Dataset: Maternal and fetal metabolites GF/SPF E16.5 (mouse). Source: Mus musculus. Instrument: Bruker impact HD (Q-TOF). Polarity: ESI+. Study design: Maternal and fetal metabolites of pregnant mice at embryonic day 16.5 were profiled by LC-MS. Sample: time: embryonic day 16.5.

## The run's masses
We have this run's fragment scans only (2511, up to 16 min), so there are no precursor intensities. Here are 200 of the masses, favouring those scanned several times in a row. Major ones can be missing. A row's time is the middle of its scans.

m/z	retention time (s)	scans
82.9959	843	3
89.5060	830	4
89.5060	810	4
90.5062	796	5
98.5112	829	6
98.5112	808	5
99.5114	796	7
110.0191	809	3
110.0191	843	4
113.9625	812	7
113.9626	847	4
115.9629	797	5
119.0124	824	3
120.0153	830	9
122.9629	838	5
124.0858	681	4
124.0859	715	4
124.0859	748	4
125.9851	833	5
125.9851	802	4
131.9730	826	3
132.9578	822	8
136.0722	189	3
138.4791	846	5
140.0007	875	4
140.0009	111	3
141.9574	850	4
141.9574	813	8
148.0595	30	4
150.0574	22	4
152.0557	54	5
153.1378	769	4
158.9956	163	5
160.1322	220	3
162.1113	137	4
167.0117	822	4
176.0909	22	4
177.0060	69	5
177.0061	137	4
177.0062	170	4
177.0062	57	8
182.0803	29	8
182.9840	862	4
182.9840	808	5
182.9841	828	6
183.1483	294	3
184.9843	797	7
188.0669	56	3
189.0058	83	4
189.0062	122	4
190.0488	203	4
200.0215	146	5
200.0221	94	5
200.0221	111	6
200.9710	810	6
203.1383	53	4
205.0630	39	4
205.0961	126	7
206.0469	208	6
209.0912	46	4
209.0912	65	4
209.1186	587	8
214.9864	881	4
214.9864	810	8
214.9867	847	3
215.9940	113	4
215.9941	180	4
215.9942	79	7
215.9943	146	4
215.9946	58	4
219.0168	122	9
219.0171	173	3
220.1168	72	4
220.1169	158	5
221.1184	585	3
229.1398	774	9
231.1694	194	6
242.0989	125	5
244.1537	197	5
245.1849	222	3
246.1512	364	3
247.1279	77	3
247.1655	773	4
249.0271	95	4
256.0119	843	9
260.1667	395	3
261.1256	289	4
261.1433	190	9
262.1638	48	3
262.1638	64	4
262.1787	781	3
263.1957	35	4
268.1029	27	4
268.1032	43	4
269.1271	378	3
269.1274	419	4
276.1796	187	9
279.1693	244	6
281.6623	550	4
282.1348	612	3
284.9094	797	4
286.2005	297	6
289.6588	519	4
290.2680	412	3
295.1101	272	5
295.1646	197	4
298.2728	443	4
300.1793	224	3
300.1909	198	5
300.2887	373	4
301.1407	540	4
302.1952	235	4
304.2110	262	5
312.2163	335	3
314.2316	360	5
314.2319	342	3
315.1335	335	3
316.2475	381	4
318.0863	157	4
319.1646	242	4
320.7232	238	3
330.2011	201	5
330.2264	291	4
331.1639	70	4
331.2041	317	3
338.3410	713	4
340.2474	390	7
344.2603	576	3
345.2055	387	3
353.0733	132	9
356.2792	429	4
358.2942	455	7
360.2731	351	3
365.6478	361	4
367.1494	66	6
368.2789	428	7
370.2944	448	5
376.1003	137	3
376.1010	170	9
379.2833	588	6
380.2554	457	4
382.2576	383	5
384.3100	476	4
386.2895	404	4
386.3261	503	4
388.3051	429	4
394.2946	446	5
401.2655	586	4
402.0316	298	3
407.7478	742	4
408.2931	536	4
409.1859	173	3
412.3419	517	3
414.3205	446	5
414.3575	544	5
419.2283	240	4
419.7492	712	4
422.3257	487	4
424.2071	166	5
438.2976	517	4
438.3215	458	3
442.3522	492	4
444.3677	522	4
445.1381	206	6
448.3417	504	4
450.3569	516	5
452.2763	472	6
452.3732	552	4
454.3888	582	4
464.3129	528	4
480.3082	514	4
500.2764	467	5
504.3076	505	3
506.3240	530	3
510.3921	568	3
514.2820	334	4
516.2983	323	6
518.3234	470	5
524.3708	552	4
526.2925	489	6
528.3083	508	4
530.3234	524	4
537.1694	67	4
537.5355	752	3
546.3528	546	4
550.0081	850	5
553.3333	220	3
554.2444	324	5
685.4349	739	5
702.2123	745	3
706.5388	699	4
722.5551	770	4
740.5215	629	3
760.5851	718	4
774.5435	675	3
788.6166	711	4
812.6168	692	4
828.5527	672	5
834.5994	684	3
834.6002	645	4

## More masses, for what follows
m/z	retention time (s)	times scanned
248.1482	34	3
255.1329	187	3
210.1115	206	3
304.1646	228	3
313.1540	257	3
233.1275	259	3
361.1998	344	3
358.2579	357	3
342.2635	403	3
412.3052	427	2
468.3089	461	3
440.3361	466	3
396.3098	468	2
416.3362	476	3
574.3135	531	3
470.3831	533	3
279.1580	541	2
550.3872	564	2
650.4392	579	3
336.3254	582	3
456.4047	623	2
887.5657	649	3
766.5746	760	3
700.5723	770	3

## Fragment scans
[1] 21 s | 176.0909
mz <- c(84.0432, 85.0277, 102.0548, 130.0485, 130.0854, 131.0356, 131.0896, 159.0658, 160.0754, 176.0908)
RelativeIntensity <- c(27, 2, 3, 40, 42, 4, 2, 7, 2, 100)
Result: [M+H]+ of C7H13NO4, probably Poly(gamma-ethyl L-glutamate), CCOC(=O)CCC(N)C(=O)O. Class: Carboxylic acids and derivatives.
Peak assignments: 84.0432 C4H6NO+ loss of C3H8O3 | 85.0277 C4H5O2+ loss of C3H9NO2 | 102.0548 C4H8NO2+ (*CCC(N)C(=O)O) | 130.0485 C5H8NO3+ loss of C2H6O | 130.0854 C6H12NO2+ loss of CH2O2 | 176.0908 C7H14NO4+ (precursor)
Ranked candidates for C7H13NO4 [M+H]+: Poly(gamma-ethyl L-glutamate), CCOC(=O)CCC(N)C(=O)O: 0.75 | something else: 0.25

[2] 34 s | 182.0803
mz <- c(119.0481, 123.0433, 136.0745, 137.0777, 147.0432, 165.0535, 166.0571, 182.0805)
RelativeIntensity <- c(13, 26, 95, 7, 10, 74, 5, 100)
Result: Neutral formula C9H11NO3 ([M+H]+); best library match Tyrosine, SMILES NC(Cc1ccc(O)cc1)C(=O)O. Class: Organic acids and derivatives / Carboxylic acids and derivatives.
Peak assignments: 119.0481 C8H7O+ loss of CH5NO2 | 123.0433 C7H7O2+ loss of C2H5NO | 136.0745 C8H10NO+ loss of CH2O2 | 147.0432 C9H7O2+ loss of H2O + NH3 | 165.0535 C9H9O3+ loss of NH3 | 182.0805 C9H12NO3+ (precursor)

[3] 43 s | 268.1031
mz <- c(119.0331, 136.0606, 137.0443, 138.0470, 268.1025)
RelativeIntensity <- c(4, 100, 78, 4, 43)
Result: [M+H]+ of C10H13N5O4, probably Adenosine, Nc1ncnc2c1ncn2C1OC(CO)C(O)C1O. Class: Purine nucleosides.
Peak assignments: 136.0606 C5H6N5+ protonated adenine | 137.0443 C5H5N4O+ | 268.1025 C10H14N5O4+ (precursor)
Ranked candidates for C10H13N5O4 [M+H]+: Adenosine, Nc1ncnc2c1ncn2C1OC(CO)C(O)C1O: 0.82 | something else: 0.18

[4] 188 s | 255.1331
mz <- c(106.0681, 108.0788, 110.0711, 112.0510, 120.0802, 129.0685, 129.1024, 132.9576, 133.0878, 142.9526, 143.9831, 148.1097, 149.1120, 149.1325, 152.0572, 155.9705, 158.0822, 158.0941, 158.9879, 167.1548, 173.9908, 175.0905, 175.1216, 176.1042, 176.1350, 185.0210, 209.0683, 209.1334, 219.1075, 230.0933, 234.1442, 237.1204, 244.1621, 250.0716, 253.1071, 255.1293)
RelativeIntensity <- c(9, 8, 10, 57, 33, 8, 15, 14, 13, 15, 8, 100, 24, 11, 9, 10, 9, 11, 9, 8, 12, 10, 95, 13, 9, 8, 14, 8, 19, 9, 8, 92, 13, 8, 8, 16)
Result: [M+H]+ of C12H18N2O4, probably pyrraline, NC(CCCCn1c(C=O)ccc1CO)C(=O)O.
Peak assignments: 108.0788 C7H10N+ | 120.0802 C8H10N+ | 129.0685 C10H9+ | 129.1024 C6H13N2O+ | 148.1097 C10H14N+ | 149.1325 C11H17+ | 158.0941 C11H12N+ | 175.1216 C11H15N2+ loss of CH4O4 | 237.1204 C12H17N2O3+ loss of H2O | 255.1293 C12H19N2O4+ (precursor)
Ranked candidates for C12H18N2O4 [M+H]+: pyrraline, NC(CCCCn1c(C=O)ccc1CO)C(=O)O: 0.80 | something else: 0.20

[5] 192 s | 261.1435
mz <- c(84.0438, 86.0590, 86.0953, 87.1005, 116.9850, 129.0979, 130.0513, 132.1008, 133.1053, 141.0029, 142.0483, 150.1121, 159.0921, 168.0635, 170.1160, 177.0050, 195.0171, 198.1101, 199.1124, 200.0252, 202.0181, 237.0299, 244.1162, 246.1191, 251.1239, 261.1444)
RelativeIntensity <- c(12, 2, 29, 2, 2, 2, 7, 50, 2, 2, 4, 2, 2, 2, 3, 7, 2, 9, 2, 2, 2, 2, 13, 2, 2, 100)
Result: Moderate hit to gamma-Glutamylleucine, CC(C)CC(NC(=O)CCC(N)C(=O)O)C(=O)O; C11H20N2O5 as [M+H]+. The formula is firmer than the structure. Compound class: Carboxylic acids and derivatives.
Peak assignments: 84.0438 C4H6NO+ | 86.0590 C4H8NO+ | 86.0953 C5H12N+ | 132.1008 C6H14NO2+ | 142.0483 C6H8NO3+ | 170.1160 C9H16NO2+ loss of C2H5NO3 | 198.1101 C10H16NO3+ loss of CH5NO2 | 244.1162 C11H18NO5+ loss of NH3 | 261.1444 C11H21N2O5+ (precursor)

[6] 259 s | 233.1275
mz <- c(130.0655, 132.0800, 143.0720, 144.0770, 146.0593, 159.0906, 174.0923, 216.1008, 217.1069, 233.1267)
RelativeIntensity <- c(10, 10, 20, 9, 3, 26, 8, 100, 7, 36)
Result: C13H16N2O2, [M+H]+: Tryptophan ethyl ester or an isomer (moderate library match). CCOC(=O)C(N)Cc1c[nH]c2ccccc12. Compound class: Organic acids and derivatives > Carboxylic acids and derivatives.
Peak assignments: 130.0655 C9H8N+ | 132.0800 C9H10N+ | 159.0906 C10H11N2+ loss of C3H6O2 | 216.1008 C13H14NO2+ loss of NH3 | 233.1267 C13H17N2O2+ (precursor)

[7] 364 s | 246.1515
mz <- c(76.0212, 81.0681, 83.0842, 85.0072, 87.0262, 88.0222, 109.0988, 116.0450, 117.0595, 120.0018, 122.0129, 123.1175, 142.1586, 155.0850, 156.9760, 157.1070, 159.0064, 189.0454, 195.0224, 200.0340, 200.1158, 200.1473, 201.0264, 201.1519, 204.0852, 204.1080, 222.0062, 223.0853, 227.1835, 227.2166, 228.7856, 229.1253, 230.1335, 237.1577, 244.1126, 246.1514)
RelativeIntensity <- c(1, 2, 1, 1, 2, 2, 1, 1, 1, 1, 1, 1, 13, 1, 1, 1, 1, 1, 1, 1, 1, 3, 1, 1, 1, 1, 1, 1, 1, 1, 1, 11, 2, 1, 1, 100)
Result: Tentatively 2-octyl-1,3-thiazolidine-4-carboxylic acid, CCCCCCCCC1NC(C(=O)O)CS1 (C12H23NO2S, [M+H]+). Class: Carboxylic acids and derivatives.
Peak assignments: 76.0212 C2H6NS+ | 81.0681 C6H9+ | 83.0842 C6H11+ | 87.0262 C4H7S+ | 88.0222 C3H6NS+ | 123.1175 C9H15+ | 142.1586 C9H20N+ | 200.1473 C11H22NS+ loss of CH2O2 | 229.1253 C12H21O2S+ loss of NH3 | 246.1514 C12H24NO2S+ (precursor)
Ranked candidates for C12H23NO2S [M+H]+: 2-octyl-1,3-thiazolidine-4-carboxylic acid, CCCCCCCCC1NC(C(=O)O)CS1: 0.66 | something else: 0.34

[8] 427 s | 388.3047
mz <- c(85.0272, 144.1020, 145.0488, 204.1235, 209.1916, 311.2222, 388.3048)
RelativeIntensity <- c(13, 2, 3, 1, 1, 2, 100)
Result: acylcarnitine; CAR 14:0;O; C21H41NO5; [M+H]+.
Peak assignments: 85.0272 C4H5O2+ | 144.1020 C7H14NO2+ | 145.0488 C6H9O4+ | 204.1235 C9H18NO4+ | 311.2222 C18H31O4+ | 388.3048 C21H42NO5+ (precursor)

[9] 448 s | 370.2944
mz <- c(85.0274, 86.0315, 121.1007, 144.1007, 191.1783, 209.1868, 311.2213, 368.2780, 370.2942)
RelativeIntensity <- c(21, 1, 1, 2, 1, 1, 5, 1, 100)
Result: acylcarnitine; CAR 14:1; C21H39NO4; [M+H]+.
Peak assignments: 85.0274 C4H5O2+ | 144.1007 C7H14NO2+ | 191.1783 C14H23+ | 209.1868 C14H25O+ | 311.2213 C18H31O4+ loss of C3H9N | 370.2942 C21H40NO4+ (precursor)

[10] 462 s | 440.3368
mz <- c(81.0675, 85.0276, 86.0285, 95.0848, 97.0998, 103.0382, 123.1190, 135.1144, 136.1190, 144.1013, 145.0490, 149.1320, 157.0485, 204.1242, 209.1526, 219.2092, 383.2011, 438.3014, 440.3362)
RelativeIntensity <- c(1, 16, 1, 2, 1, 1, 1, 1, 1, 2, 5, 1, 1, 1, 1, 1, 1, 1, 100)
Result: Lipid: CAR 18:2;O (C25H45NO5, [M+H]+).
Peak assignments: 85.0276 C4H5O2+ | 95.0848 C7H11+ | 97.0998 C7H13+ | 144.1013 C7H14NO2+ | 145.0490 C6H9O4+ | 149.1320 C11H17+ | 157.0485 C7H9O4+ | 209.1526 C13H21O2+ | 219.2092 C16H27+ | 440.3362 C25H46NO5+ (precursor)

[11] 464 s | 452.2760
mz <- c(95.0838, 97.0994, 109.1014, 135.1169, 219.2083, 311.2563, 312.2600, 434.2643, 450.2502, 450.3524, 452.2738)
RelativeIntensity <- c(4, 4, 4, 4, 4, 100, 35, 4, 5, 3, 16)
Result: Lipid: LPE 16:1 (C21H42NO7P, [M+H]+).
Peak assignments: 97.0994 C7H13+ | 109.1014 C8H13+ | 219.2083 C16H27+ | 311.2563 C19H35O3+ | 434.2643 C21H41NO6P+ loss of H2O | 452.2738 C21H43NO7P+ (precursor)

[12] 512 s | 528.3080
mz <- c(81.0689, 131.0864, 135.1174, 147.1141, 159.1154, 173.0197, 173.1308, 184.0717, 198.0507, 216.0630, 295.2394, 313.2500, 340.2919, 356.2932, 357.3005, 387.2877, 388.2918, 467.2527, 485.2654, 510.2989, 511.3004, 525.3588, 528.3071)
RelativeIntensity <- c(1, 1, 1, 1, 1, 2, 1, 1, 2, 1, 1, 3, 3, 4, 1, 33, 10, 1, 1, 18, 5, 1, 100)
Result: lysophosphatidylethanolamine; LPE 22:5; C27H46NO7P; [M+H]+.
Peak assignments: 81.0689 C6H9+ | 159.1154 C12H15+ | 173.0197 C3H10O6P+ | 173.1308 C13H17+ | 198.0507 C5H13NO5P+ | 313.2500 C22H33O+ | 356.2932 C24H38NO+ | 387.2877 C25H39O3+ | 510.2989 C27H45NO6P+ loss of H2O | 528.3071 C27H47NO7P+ (precursor)

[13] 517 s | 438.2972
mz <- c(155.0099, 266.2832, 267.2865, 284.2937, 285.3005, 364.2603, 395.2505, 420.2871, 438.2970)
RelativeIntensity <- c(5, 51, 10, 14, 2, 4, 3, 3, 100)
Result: C21H44NO6P, [M+H]+: LPE O-16:1 or an isomer (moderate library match). Compound class: ether lysophosphatidylethanolamine.
Peak assignments: 155.0099 C3H8O5P+ | 266.2832 C18H36N+ | 284.2937 C18H38NO+ | 364.2603 C18H39NO4P+ loss of C3H6O2 | 420.2871 C21H43NO5P+ loss of H2O | 438.2970 C21H45NO6P+ (precursor)

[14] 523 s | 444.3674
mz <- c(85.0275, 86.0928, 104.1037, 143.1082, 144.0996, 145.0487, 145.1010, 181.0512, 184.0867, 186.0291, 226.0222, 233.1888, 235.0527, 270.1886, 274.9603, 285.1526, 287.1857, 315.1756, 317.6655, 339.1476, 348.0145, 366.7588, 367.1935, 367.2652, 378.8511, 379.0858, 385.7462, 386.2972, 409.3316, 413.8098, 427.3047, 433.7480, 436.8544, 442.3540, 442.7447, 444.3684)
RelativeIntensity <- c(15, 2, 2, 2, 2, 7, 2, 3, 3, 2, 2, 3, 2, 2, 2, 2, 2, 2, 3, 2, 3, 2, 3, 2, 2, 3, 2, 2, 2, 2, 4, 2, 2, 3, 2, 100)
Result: acylcarnitine; CAR 18:0;O; C25H49NO5; [M+H]+.
Peak assignments: 85.0275 C4H5O2+ | 144.0996 C7H14NO2+ | 145.0487 C6H9O4+ | 145.1010 C11H13+ | 233.1888 C16H25O+ | 287.1857 C15H27O5+ | 409.3316 C25H45O4+ loss of H2O + NH3 | 444.3684 C25H50NO5+ (precursor)

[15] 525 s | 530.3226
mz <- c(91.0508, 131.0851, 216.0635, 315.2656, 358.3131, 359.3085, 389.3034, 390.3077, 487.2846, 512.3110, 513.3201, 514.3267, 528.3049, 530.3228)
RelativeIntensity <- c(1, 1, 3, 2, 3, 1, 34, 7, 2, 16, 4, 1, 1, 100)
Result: Lipid LPE 22:4 (C27H48NO7P, [M+H]+); chains and positions are not fixed.
Peak assignments: 131.0851 C10H11+ | 315.2656 C22H35O+ | 389.3034 C25H41O3+ | 512.3110 C27H47NO6P+ loss of H2O | 530.3228 C27H49NO7P+ (precursor)

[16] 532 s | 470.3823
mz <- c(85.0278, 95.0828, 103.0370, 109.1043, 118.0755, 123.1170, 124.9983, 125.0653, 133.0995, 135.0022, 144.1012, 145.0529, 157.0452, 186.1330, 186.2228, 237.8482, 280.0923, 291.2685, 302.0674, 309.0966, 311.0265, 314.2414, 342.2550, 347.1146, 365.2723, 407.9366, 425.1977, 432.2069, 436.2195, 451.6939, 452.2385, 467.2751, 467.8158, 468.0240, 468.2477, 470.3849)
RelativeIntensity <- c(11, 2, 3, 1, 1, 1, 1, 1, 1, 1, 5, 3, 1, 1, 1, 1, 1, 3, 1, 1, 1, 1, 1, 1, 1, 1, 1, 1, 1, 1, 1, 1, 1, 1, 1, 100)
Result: acylcarnitine; CAR 20:1;O; C27H51NO5; [M+H]+.
Peak assignments: 85.0278 C4H5O2+ | 103.0370 C4H7O3+ | 123.1170 C9H15+ | 133.0995 C10H13+ | 144.1012 C7H14NO2+ | 291.2685 C20H35O+ | 470.3849 C27H52NO5+ (precursor)

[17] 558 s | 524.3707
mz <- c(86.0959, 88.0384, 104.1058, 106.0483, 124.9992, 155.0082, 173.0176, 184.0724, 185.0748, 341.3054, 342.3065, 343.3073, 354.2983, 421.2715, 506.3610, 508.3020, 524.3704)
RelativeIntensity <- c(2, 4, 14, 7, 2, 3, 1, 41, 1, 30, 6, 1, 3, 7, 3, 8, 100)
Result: Lipid: LPC 18:0 (C26H54NO7P, [M+H]+).
Peak assignments: 88.0384 C3H6NO2+ | 104.1058 C5H14NO+ | 106.0483 C3H8NO3+ | 124.9992 C2H6O4P+ | 155.0082 C3H8O5P+ | 184.0724 C5H15NO4P+ | 354.2983 C21H40NO3+ | 506.3610 C26H53NO6P+ loss of H2O | 524.3704 C26H55NO7P+ (precursor)

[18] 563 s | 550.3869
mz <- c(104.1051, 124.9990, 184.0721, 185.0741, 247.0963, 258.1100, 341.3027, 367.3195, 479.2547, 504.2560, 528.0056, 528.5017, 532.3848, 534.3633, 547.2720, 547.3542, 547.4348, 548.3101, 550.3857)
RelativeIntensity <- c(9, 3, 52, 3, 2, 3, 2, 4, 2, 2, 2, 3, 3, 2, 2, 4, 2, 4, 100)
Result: Fragments are those of a lysophosphatidylcholine. Mass fits LPC 20:1, C28H56NO7P, as [M+H]+.
Peak assignments: 104.1051 C5H14NO+ | 124.9990 C2H6O4P+ | 184.0721 C5H15NO4P+ | 367.3195 C23H43O3+ | 550.3857 C28H57NO7P+ (precursor)

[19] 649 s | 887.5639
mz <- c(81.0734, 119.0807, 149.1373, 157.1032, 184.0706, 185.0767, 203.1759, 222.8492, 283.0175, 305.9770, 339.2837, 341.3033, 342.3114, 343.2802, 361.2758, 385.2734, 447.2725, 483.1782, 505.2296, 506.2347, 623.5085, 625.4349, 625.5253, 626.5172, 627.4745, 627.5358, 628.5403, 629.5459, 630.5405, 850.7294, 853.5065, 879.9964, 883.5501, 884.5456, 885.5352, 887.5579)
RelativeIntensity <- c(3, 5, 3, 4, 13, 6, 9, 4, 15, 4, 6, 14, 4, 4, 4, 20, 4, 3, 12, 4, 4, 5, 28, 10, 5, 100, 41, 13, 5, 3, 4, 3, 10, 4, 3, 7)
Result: Likely the lipid PI 38:4 (C47H83O13P, [M+H]+).
Peak assignments: 283.0175 C8H12O9P+ | 341.3033 C21H41O3+ | 343.2802 C20H39O4+ | 385.2734 C25H37O3+ | 625.4349 C32H66O9P+ | 627.5358 C41H71O4+ | 887.5579 C47H84O13P+ (precursor)

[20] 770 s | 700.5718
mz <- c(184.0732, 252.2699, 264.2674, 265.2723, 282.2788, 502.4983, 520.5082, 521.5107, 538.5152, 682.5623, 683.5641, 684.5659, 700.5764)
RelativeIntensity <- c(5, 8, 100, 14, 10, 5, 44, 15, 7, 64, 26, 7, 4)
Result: HexCer 18:1;O2/16:0, C40H77NO8, [M+H]+; hexosylceramide by its class-specific fragments. Double-bond positions are not determined.
Peak assignments: 264.2674 C18H34N+ | 282.2788 C18H36NO+ | 502.4983 C34H64NO+ | 520.5082 C34H66NO2+ | 538.5152 C34H68NO3+ | 682.5623 C40H76NO7+ loss of H2O

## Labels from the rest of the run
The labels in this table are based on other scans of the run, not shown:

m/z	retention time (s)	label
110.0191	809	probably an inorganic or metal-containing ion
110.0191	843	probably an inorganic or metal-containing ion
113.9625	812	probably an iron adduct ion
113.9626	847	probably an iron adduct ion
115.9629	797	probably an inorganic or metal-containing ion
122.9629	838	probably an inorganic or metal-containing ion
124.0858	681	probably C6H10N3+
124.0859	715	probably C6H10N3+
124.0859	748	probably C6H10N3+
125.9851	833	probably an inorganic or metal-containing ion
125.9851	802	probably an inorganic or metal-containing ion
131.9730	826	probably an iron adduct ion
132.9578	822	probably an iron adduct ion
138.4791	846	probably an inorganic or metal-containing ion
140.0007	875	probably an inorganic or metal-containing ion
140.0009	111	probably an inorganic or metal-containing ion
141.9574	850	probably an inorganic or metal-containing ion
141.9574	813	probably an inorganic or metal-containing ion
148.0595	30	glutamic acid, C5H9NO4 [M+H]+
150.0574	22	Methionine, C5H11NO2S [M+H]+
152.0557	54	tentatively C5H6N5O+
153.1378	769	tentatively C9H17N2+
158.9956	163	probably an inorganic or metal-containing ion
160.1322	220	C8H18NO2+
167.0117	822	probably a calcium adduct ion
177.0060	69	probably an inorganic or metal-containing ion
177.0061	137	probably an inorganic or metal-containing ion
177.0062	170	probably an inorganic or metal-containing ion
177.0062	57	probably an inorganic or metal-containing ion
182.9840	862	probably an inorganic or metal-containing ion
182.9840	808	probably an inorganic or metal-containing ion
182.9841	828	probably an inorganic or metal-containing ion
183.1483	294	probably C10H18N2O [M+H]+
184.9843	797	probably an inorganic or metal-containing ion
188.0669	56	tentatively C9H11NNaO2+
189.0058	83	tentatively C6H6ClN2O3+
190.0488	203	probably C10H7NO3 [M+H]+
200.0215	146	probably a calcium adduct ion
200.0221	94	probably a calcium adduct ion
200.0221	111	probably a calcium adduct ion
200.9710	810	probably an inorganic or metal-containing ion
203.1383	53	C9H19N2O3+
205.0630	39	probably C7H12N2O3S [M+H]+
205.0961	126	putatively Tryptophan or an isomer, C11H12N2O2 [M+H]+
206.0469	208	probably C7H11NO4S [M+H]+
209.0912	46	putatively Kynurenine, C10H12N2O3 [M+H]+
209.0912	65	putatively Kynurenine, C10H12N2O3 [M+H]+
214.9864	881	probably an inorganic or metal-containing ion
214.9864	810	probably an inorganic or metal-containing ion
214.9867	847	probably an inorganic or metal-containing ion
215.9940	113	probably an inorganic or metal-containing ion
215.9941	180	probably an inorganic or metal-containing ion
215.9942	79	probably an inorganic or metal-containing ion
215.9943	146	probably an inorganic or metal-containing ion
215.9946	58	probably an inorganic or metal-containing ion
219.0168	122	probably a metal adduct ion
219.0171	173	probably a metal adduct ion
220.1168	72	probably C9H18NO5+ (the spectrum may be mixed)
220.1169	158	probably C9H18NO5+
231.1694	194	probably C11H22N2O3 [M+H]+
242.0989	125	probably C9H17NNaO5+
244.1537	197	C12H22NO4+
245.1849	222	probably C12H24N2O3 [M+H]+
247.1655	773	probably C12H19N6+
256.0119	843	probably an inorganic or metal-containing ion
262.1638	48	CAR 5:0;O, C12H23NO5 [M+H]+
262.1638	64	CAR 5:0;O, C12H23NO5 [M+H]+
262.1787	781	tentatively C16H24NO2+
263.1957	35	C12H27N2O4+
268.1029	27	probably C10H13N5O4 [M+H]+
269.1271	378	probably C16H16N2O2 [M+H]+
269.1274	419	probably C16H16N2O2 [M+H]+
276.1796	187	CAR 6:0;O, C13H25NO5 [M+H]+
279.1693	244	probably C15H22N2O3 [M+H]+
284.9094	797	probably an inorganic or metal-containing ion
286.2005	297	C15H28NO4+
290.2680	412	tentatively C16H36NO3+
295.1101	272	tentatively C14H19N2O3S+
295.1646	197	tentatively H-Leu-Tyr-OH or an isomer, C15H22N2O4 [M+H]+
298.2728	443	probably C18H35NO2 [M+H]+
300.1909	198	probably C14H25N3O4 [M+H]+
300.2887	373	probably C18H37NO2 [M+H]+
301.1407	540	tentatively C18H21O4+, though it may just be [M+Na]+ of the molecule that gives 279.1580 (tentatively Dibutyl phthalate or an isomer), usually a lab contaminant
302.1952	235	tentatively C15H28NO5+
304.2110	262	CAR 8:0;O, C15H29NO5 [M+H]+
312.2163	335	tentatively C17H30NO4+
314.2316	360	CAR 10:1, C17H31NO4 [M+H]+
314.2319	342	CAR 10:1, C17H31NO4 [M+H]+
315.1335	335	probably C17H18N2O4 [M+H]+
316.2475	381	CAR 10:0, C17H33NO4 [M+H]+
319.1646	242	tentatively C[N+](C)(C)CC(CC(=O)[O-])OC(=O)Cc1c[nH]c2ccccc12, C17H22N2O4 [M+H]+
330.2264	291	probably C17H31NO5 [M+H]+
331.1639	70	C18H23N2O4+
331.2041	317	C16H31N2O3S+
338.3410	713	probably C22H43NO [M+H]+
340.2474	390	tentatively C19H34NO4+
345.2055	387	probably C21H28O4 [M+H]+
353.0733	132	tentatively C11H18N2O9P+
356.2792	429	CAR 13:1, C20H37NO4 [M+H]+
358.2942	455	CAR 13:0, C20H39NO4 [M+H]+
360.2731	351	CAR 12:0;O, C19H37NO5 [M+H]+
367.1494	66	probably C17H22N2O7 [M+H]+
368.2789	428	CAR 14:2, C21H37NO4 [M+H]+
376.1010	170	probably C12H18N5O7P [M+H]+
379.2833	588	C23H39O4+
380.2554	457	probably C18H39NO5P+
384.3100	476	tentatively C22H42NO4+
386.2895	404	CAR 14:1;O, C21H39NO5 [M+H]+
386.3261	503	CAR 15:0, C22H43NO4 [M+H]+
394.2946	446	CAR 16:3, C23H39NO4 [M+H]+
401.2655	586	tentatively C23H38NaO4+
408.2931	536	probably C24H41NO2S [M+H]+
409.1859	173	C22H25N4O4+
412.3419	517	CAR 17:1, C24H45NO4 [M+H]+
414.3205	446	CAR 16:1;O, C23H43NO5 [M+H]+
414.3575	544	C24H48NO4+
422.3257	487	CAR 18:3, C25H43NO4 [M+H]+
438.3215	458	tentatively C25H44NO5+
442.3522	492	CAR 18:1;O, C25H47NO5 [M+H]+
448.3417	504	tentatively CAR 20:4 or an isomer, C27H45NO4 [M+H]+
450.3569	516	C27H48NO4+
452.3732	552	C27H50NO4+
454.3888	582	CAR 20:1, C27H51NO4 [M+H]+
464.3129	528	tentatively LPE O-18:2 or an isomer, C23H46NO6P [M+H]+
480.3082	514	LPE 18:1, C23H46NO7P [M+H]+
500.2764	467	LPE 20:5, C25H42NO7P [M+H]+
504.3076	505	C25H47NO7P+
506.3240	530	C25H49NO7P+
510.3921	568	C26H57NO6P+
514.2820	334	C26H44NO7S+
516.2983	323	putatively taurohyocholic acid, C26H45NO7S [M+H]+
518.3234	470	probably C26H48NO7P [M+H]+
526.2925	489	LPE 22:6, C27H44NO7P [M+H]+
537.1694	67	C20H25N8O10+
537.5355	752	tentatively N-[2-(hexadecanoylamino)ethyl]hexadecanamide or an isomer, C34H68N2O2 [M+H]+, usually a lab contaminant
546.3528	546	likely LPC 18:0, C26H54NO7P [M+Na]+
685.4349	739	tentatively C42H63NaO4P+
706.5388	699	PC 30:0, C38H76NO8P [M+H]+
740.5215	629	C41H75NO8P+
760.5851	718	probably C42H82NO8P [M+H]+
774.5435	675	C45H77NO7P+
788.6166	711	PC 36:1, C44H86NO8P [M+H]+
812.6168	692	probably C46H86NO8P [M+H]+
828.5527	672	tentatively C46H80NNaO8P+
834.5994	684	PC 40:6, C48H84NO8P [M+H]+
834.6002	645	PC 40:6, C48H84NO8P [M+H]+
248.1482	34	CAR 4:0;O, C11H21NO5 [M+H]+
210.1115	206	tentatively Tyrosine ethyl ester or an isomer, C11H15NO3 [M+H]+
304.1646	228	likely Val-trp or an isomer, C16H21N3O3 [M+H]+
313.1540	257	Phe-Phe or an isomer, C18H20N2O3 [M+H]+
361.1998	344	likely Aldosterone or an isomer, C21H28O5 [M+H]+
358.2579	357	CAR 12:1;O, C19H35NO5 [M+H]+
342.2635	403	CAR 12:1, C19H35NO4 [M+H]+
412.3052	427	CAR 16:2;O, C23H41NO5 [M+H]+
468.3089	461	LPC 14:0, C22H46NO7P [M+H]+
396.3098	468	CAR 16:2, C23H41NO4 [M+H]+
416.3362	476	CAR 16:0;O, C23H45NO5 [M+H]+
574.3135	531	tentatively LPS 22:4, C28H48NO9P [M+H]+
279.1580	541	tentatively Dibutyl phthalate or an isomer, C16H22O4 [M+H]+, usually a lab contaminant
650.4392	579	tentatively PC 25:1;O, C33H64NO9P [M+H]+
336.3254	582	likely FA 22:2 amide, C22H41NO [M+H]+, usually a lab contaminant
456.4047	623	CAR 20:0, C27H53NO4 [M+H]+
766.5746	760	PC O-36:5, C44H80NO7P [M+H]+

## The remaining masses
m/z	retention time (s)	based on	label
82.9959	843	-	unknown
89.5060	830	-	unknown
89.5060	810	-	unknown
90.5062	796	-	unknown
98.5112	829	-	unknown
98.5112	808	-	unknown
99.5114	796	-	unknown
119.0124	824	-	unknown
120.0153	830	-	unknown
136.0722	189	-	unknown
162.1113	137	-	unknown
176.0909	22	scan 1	likely Poly(gamma-ethyl L-glutamate), C7H13NO4 [M+H]+
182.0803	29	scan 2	putatively Tyrosine, C9H11NO3 [M+H]+
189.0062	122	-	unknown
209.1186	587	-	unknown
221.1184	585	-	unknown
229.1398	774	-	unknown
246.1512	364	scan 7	tentatively 2-octyl-1,3-thiazolidine-4-carboxylic acid, C12H23NO2S [M+H]+
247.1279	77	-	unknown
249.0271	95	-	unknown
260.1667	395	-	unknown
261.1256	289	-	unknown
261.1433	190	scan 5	tentatively gamma-Glutamylleucine or an isomer, C11H20N2O5 [M+H]+
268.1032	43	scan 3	likely Adenosine, C10H13N5O4 [M+H]+
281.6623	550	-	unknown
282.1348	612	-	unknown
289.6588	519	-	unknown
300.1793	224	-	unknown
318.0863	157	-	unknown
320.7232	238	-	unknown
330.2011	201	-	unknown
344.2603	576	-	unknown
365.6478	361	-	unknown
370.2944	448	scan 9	CAR 14:1, C21H39NO4 [M+H]+
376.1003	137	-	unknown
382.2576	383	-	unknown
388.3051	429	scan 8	CAR 14:0;O, C21H41NO5 [M+H]+
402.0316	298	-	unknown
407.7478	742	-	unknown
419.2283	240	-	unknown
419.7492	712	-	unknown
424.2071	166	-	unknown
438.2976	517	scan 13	tentatively LPE O-16:1 or an isomer, C21H44NO6P [M+H]+
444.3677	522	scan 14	CAR 18:0;O, C25H49NO5 [M+H]+
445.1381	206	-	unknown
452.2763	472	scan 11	LPE 16:1, C21H42NO7P [M+H]+
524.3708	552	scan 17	LPC 18:0, C26H54NO7P [M+H]+
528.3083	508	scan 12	LPE 22:5, C27H46NO7P [M+H]+
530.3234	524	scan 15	LPE 22:4, C27H48NO7P [M+H]+
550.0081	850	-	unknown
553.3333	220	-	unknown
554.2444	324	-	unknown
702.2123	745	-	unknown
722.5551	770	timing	probably [M+Na]+ of the molecule that gives 700.5723 (HexCer 18:1;O2/16:0)
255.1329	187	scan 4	likely pyrraline, C12H18N2O4 [M+H]+
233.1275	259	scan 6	tentatively Tryptophan ethyl ester or an isomer, C13H16N2O2 [M+H]+
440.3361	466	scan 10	CAR 18:2;O, C25H45NO5 [M+H]+
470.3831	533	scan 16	CAR 20:1;O, C27H51NO5 [M+H]+
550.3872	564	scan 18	LPC 20:1, C28H56NO7P [M+H]+
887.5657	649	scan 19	likely PI 38:4, C47H83O13P [M+H]+
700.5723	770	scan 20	HexCer 18:1;O2/16:0, C40H77NO8 [M+H]+

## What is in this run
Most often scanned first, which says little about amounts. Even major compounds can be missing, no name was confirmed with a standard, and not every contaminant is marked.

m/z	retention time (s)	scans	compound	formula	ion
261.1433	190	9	tentatively gamma-Glutamylleucine or an isomer	C11H20N2O5	[M+H]+
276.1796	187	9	CAR 6:0;O	C13H25NO5	[M+H]+
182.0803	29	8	putatively Tyrosine	C9H11NO3	[M+H]+
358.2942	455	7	CAR 13:0	C20H39NO4	[M+H]+
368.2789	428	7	CAR 14:2	C21H37NO4	[M+H]+
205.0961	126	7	putatively Tryptophan or an isomer	C11H12N2O2	[M+H]+
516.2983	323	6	putatively taurohyocholic acid	C26H45NO7S	[M+H]+
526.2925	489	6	LPE 22:6	C27H44NO7P	[M+H]+
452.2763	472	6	LPE 16:1	C21H42NO7P	[M+H]+
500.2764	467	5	LPE 20:5	C25H42NO7P	[M+H]+
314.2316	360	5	CAR 10:1	C17H31NO4	[M+H]+
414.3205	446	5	CAR 16:1;O	C23H43NO5	[M+H]+
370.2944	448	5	CAR 14:1	C21H39NO4	[M+H]+
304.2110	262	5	CAR 8:0;O	C15H29NO5	[M+H]+
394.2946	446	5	CAR 16:3	C23H39NO4	[M+H]+
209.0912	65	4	putatively Kynurenine	C10H12N2O3	[M+H]+
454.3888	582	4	CAR 20:1	C27H51NO4	[M+H]+
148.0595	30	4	glutamic acid	C5H9NO4	[M+H]+
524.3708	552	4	LPC 18:0	C26H54NO7P	[M+H]+
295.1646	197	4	tentatively H-Leu-Tyr-OH or an isomer	C15H22N2O4	[M+H]+
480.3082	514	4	LPE 18:1	C23H46NO7P	[M+H]+
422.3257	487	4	CAR 18:3	C25H43NO4	[M+H]+
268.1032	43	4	likely Adenosine	C10H13N5O4	[M+H]+
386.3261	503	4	CAR 15:0	C22H43NO4	[M+H]+
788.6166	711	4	PC 36:1	C44H86NO8P	[M+H]+
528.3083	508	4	LPE 22:5	C27H46NO7P	[M+H]+
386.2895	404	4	CAR 14:1;O	C21H39NO5	[M+H]+
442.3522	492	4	CAR 18:1;O	C25H47NO5	[M+H]+
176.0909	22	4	likely Poly(gamma-ethyl L-glutamate)	C7H13NO4	[M+H]+
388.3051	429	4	CAR 14:0;O	C21H41NO5	[M+H]+
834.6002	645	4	PC 40:6	C48H84NO8P	[M+H]+
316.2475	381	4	CAR 10:0	C17H33NO4	[M+H]+
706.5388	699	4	PC 30:0	C38H76NO8P	[M+H]+
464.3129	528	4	tentatively LPE O-18:2 or an isomer	C23H46NO6P	[M+H]+
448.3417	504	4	tentatively CAR 20:4 or an isomer	C27H45NO4	[M+H]+
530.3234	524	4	LPE 22:4	C27H48NO7P	[M+H]+
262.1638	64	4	CAR 5:0;O	C12H23NO5	[M+H]+
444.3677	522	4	CAR 18:0;O	C25H49NO5	[M+H]+
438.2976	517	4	tentatively LPE O-16:1 or an isomer	C21H44NO6P	[M+H]+
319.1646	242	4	tentatively C[N+](C)(C)CC(CC(=O)[O-])OC(=O)Cc1c[nH]c2ccccc12	C17H22N2O4	[M+H]+
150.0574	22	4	Methionine	C5H11NO2S	[M+H]+
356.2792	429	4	CAR 13:1	C20H37NO4	[M+H]+
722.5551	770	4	HexCer 18:1;O2/16:0	C40H77NO8	probably [M+Na]+
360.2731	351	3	CAR 12:0;O	C19H37NO5	[M+H]+
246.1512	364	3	tentatively 2-octyl-1,3-thiazolidine-4-carboxylic acid	C12H23NO2S	[M+H]+
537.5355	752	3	tentatively N-[2-(hexadecanoylamino)ethyl]hexadecanamide or an isomer, usually a lab contaminant	C34H68N2O2	[M+H]+
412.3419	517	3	CAR 17:1	C24H45NO4	[M+H]+
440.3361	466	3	CAR 18:2;O	C25H45NO5	[M+H]+
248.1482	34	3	CAR 4:0;O	C11H21NO5	[M+H]+
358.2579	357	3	CAR 12:1;O	C19H35NO5	[M+H]+
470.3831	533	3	CAR 20:1;O	C27H51NO5	[M+H]+
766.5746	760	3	PC O-36:5	C44H80NO7P	[M+H]+
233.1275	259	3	tentatively Tryptophan ethyl ester or an isomer	C13H16N2O2	[M+H]+
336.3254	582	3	likely FA 22:2 amide, usually a lab contaminant	C22H41NO	[M+H]+
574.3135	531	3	tentatively LPS 22:4	C28H48NO9P	[M+H]+
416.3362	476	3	CAR 16:0;O	C23H45NO5	[M+H]+
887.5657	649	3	likely PI 38:4	C47H83O13P	[M+H]+
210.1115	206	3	tentatively Tyrosine ethyl ester or an isomer	C11H15NO3	[M+H]+
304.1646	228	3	likely Val-trp or an isomer	C16H21N3O3	[M+H]+
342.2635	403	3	CAR 12:1	C19H35NO4	[M+H]+
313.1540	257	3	Phe-Phe or an isomer	C18H20N2O3	[M+H]+
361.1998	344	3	likely Aldosterone or an isomer	C21H28O5	[M+H]+
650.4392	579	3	tentatively PC 25:1;O	C33H64NO9P	[M+H]+
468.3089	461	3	LPC 14:0	C22H46NO7P	[M+H]+
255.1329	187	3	likely pyrraline	C12H18N2O4	[M+H]+
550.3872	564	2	LPC 20:1	C28H56NO7P	[M+H]+
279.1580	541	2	tentatively Dibutyl phthalate or an isomer, usually a lab contaminant	C16H22O4	[M+H]+
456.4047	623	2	CAR 20:0	C27H53NO4	[M+H]+
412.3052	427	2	CAR 16:2;O	C23H41NO5	[M+H]+
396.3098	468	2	CAR 16:2	C23H41NO4	[M+H]+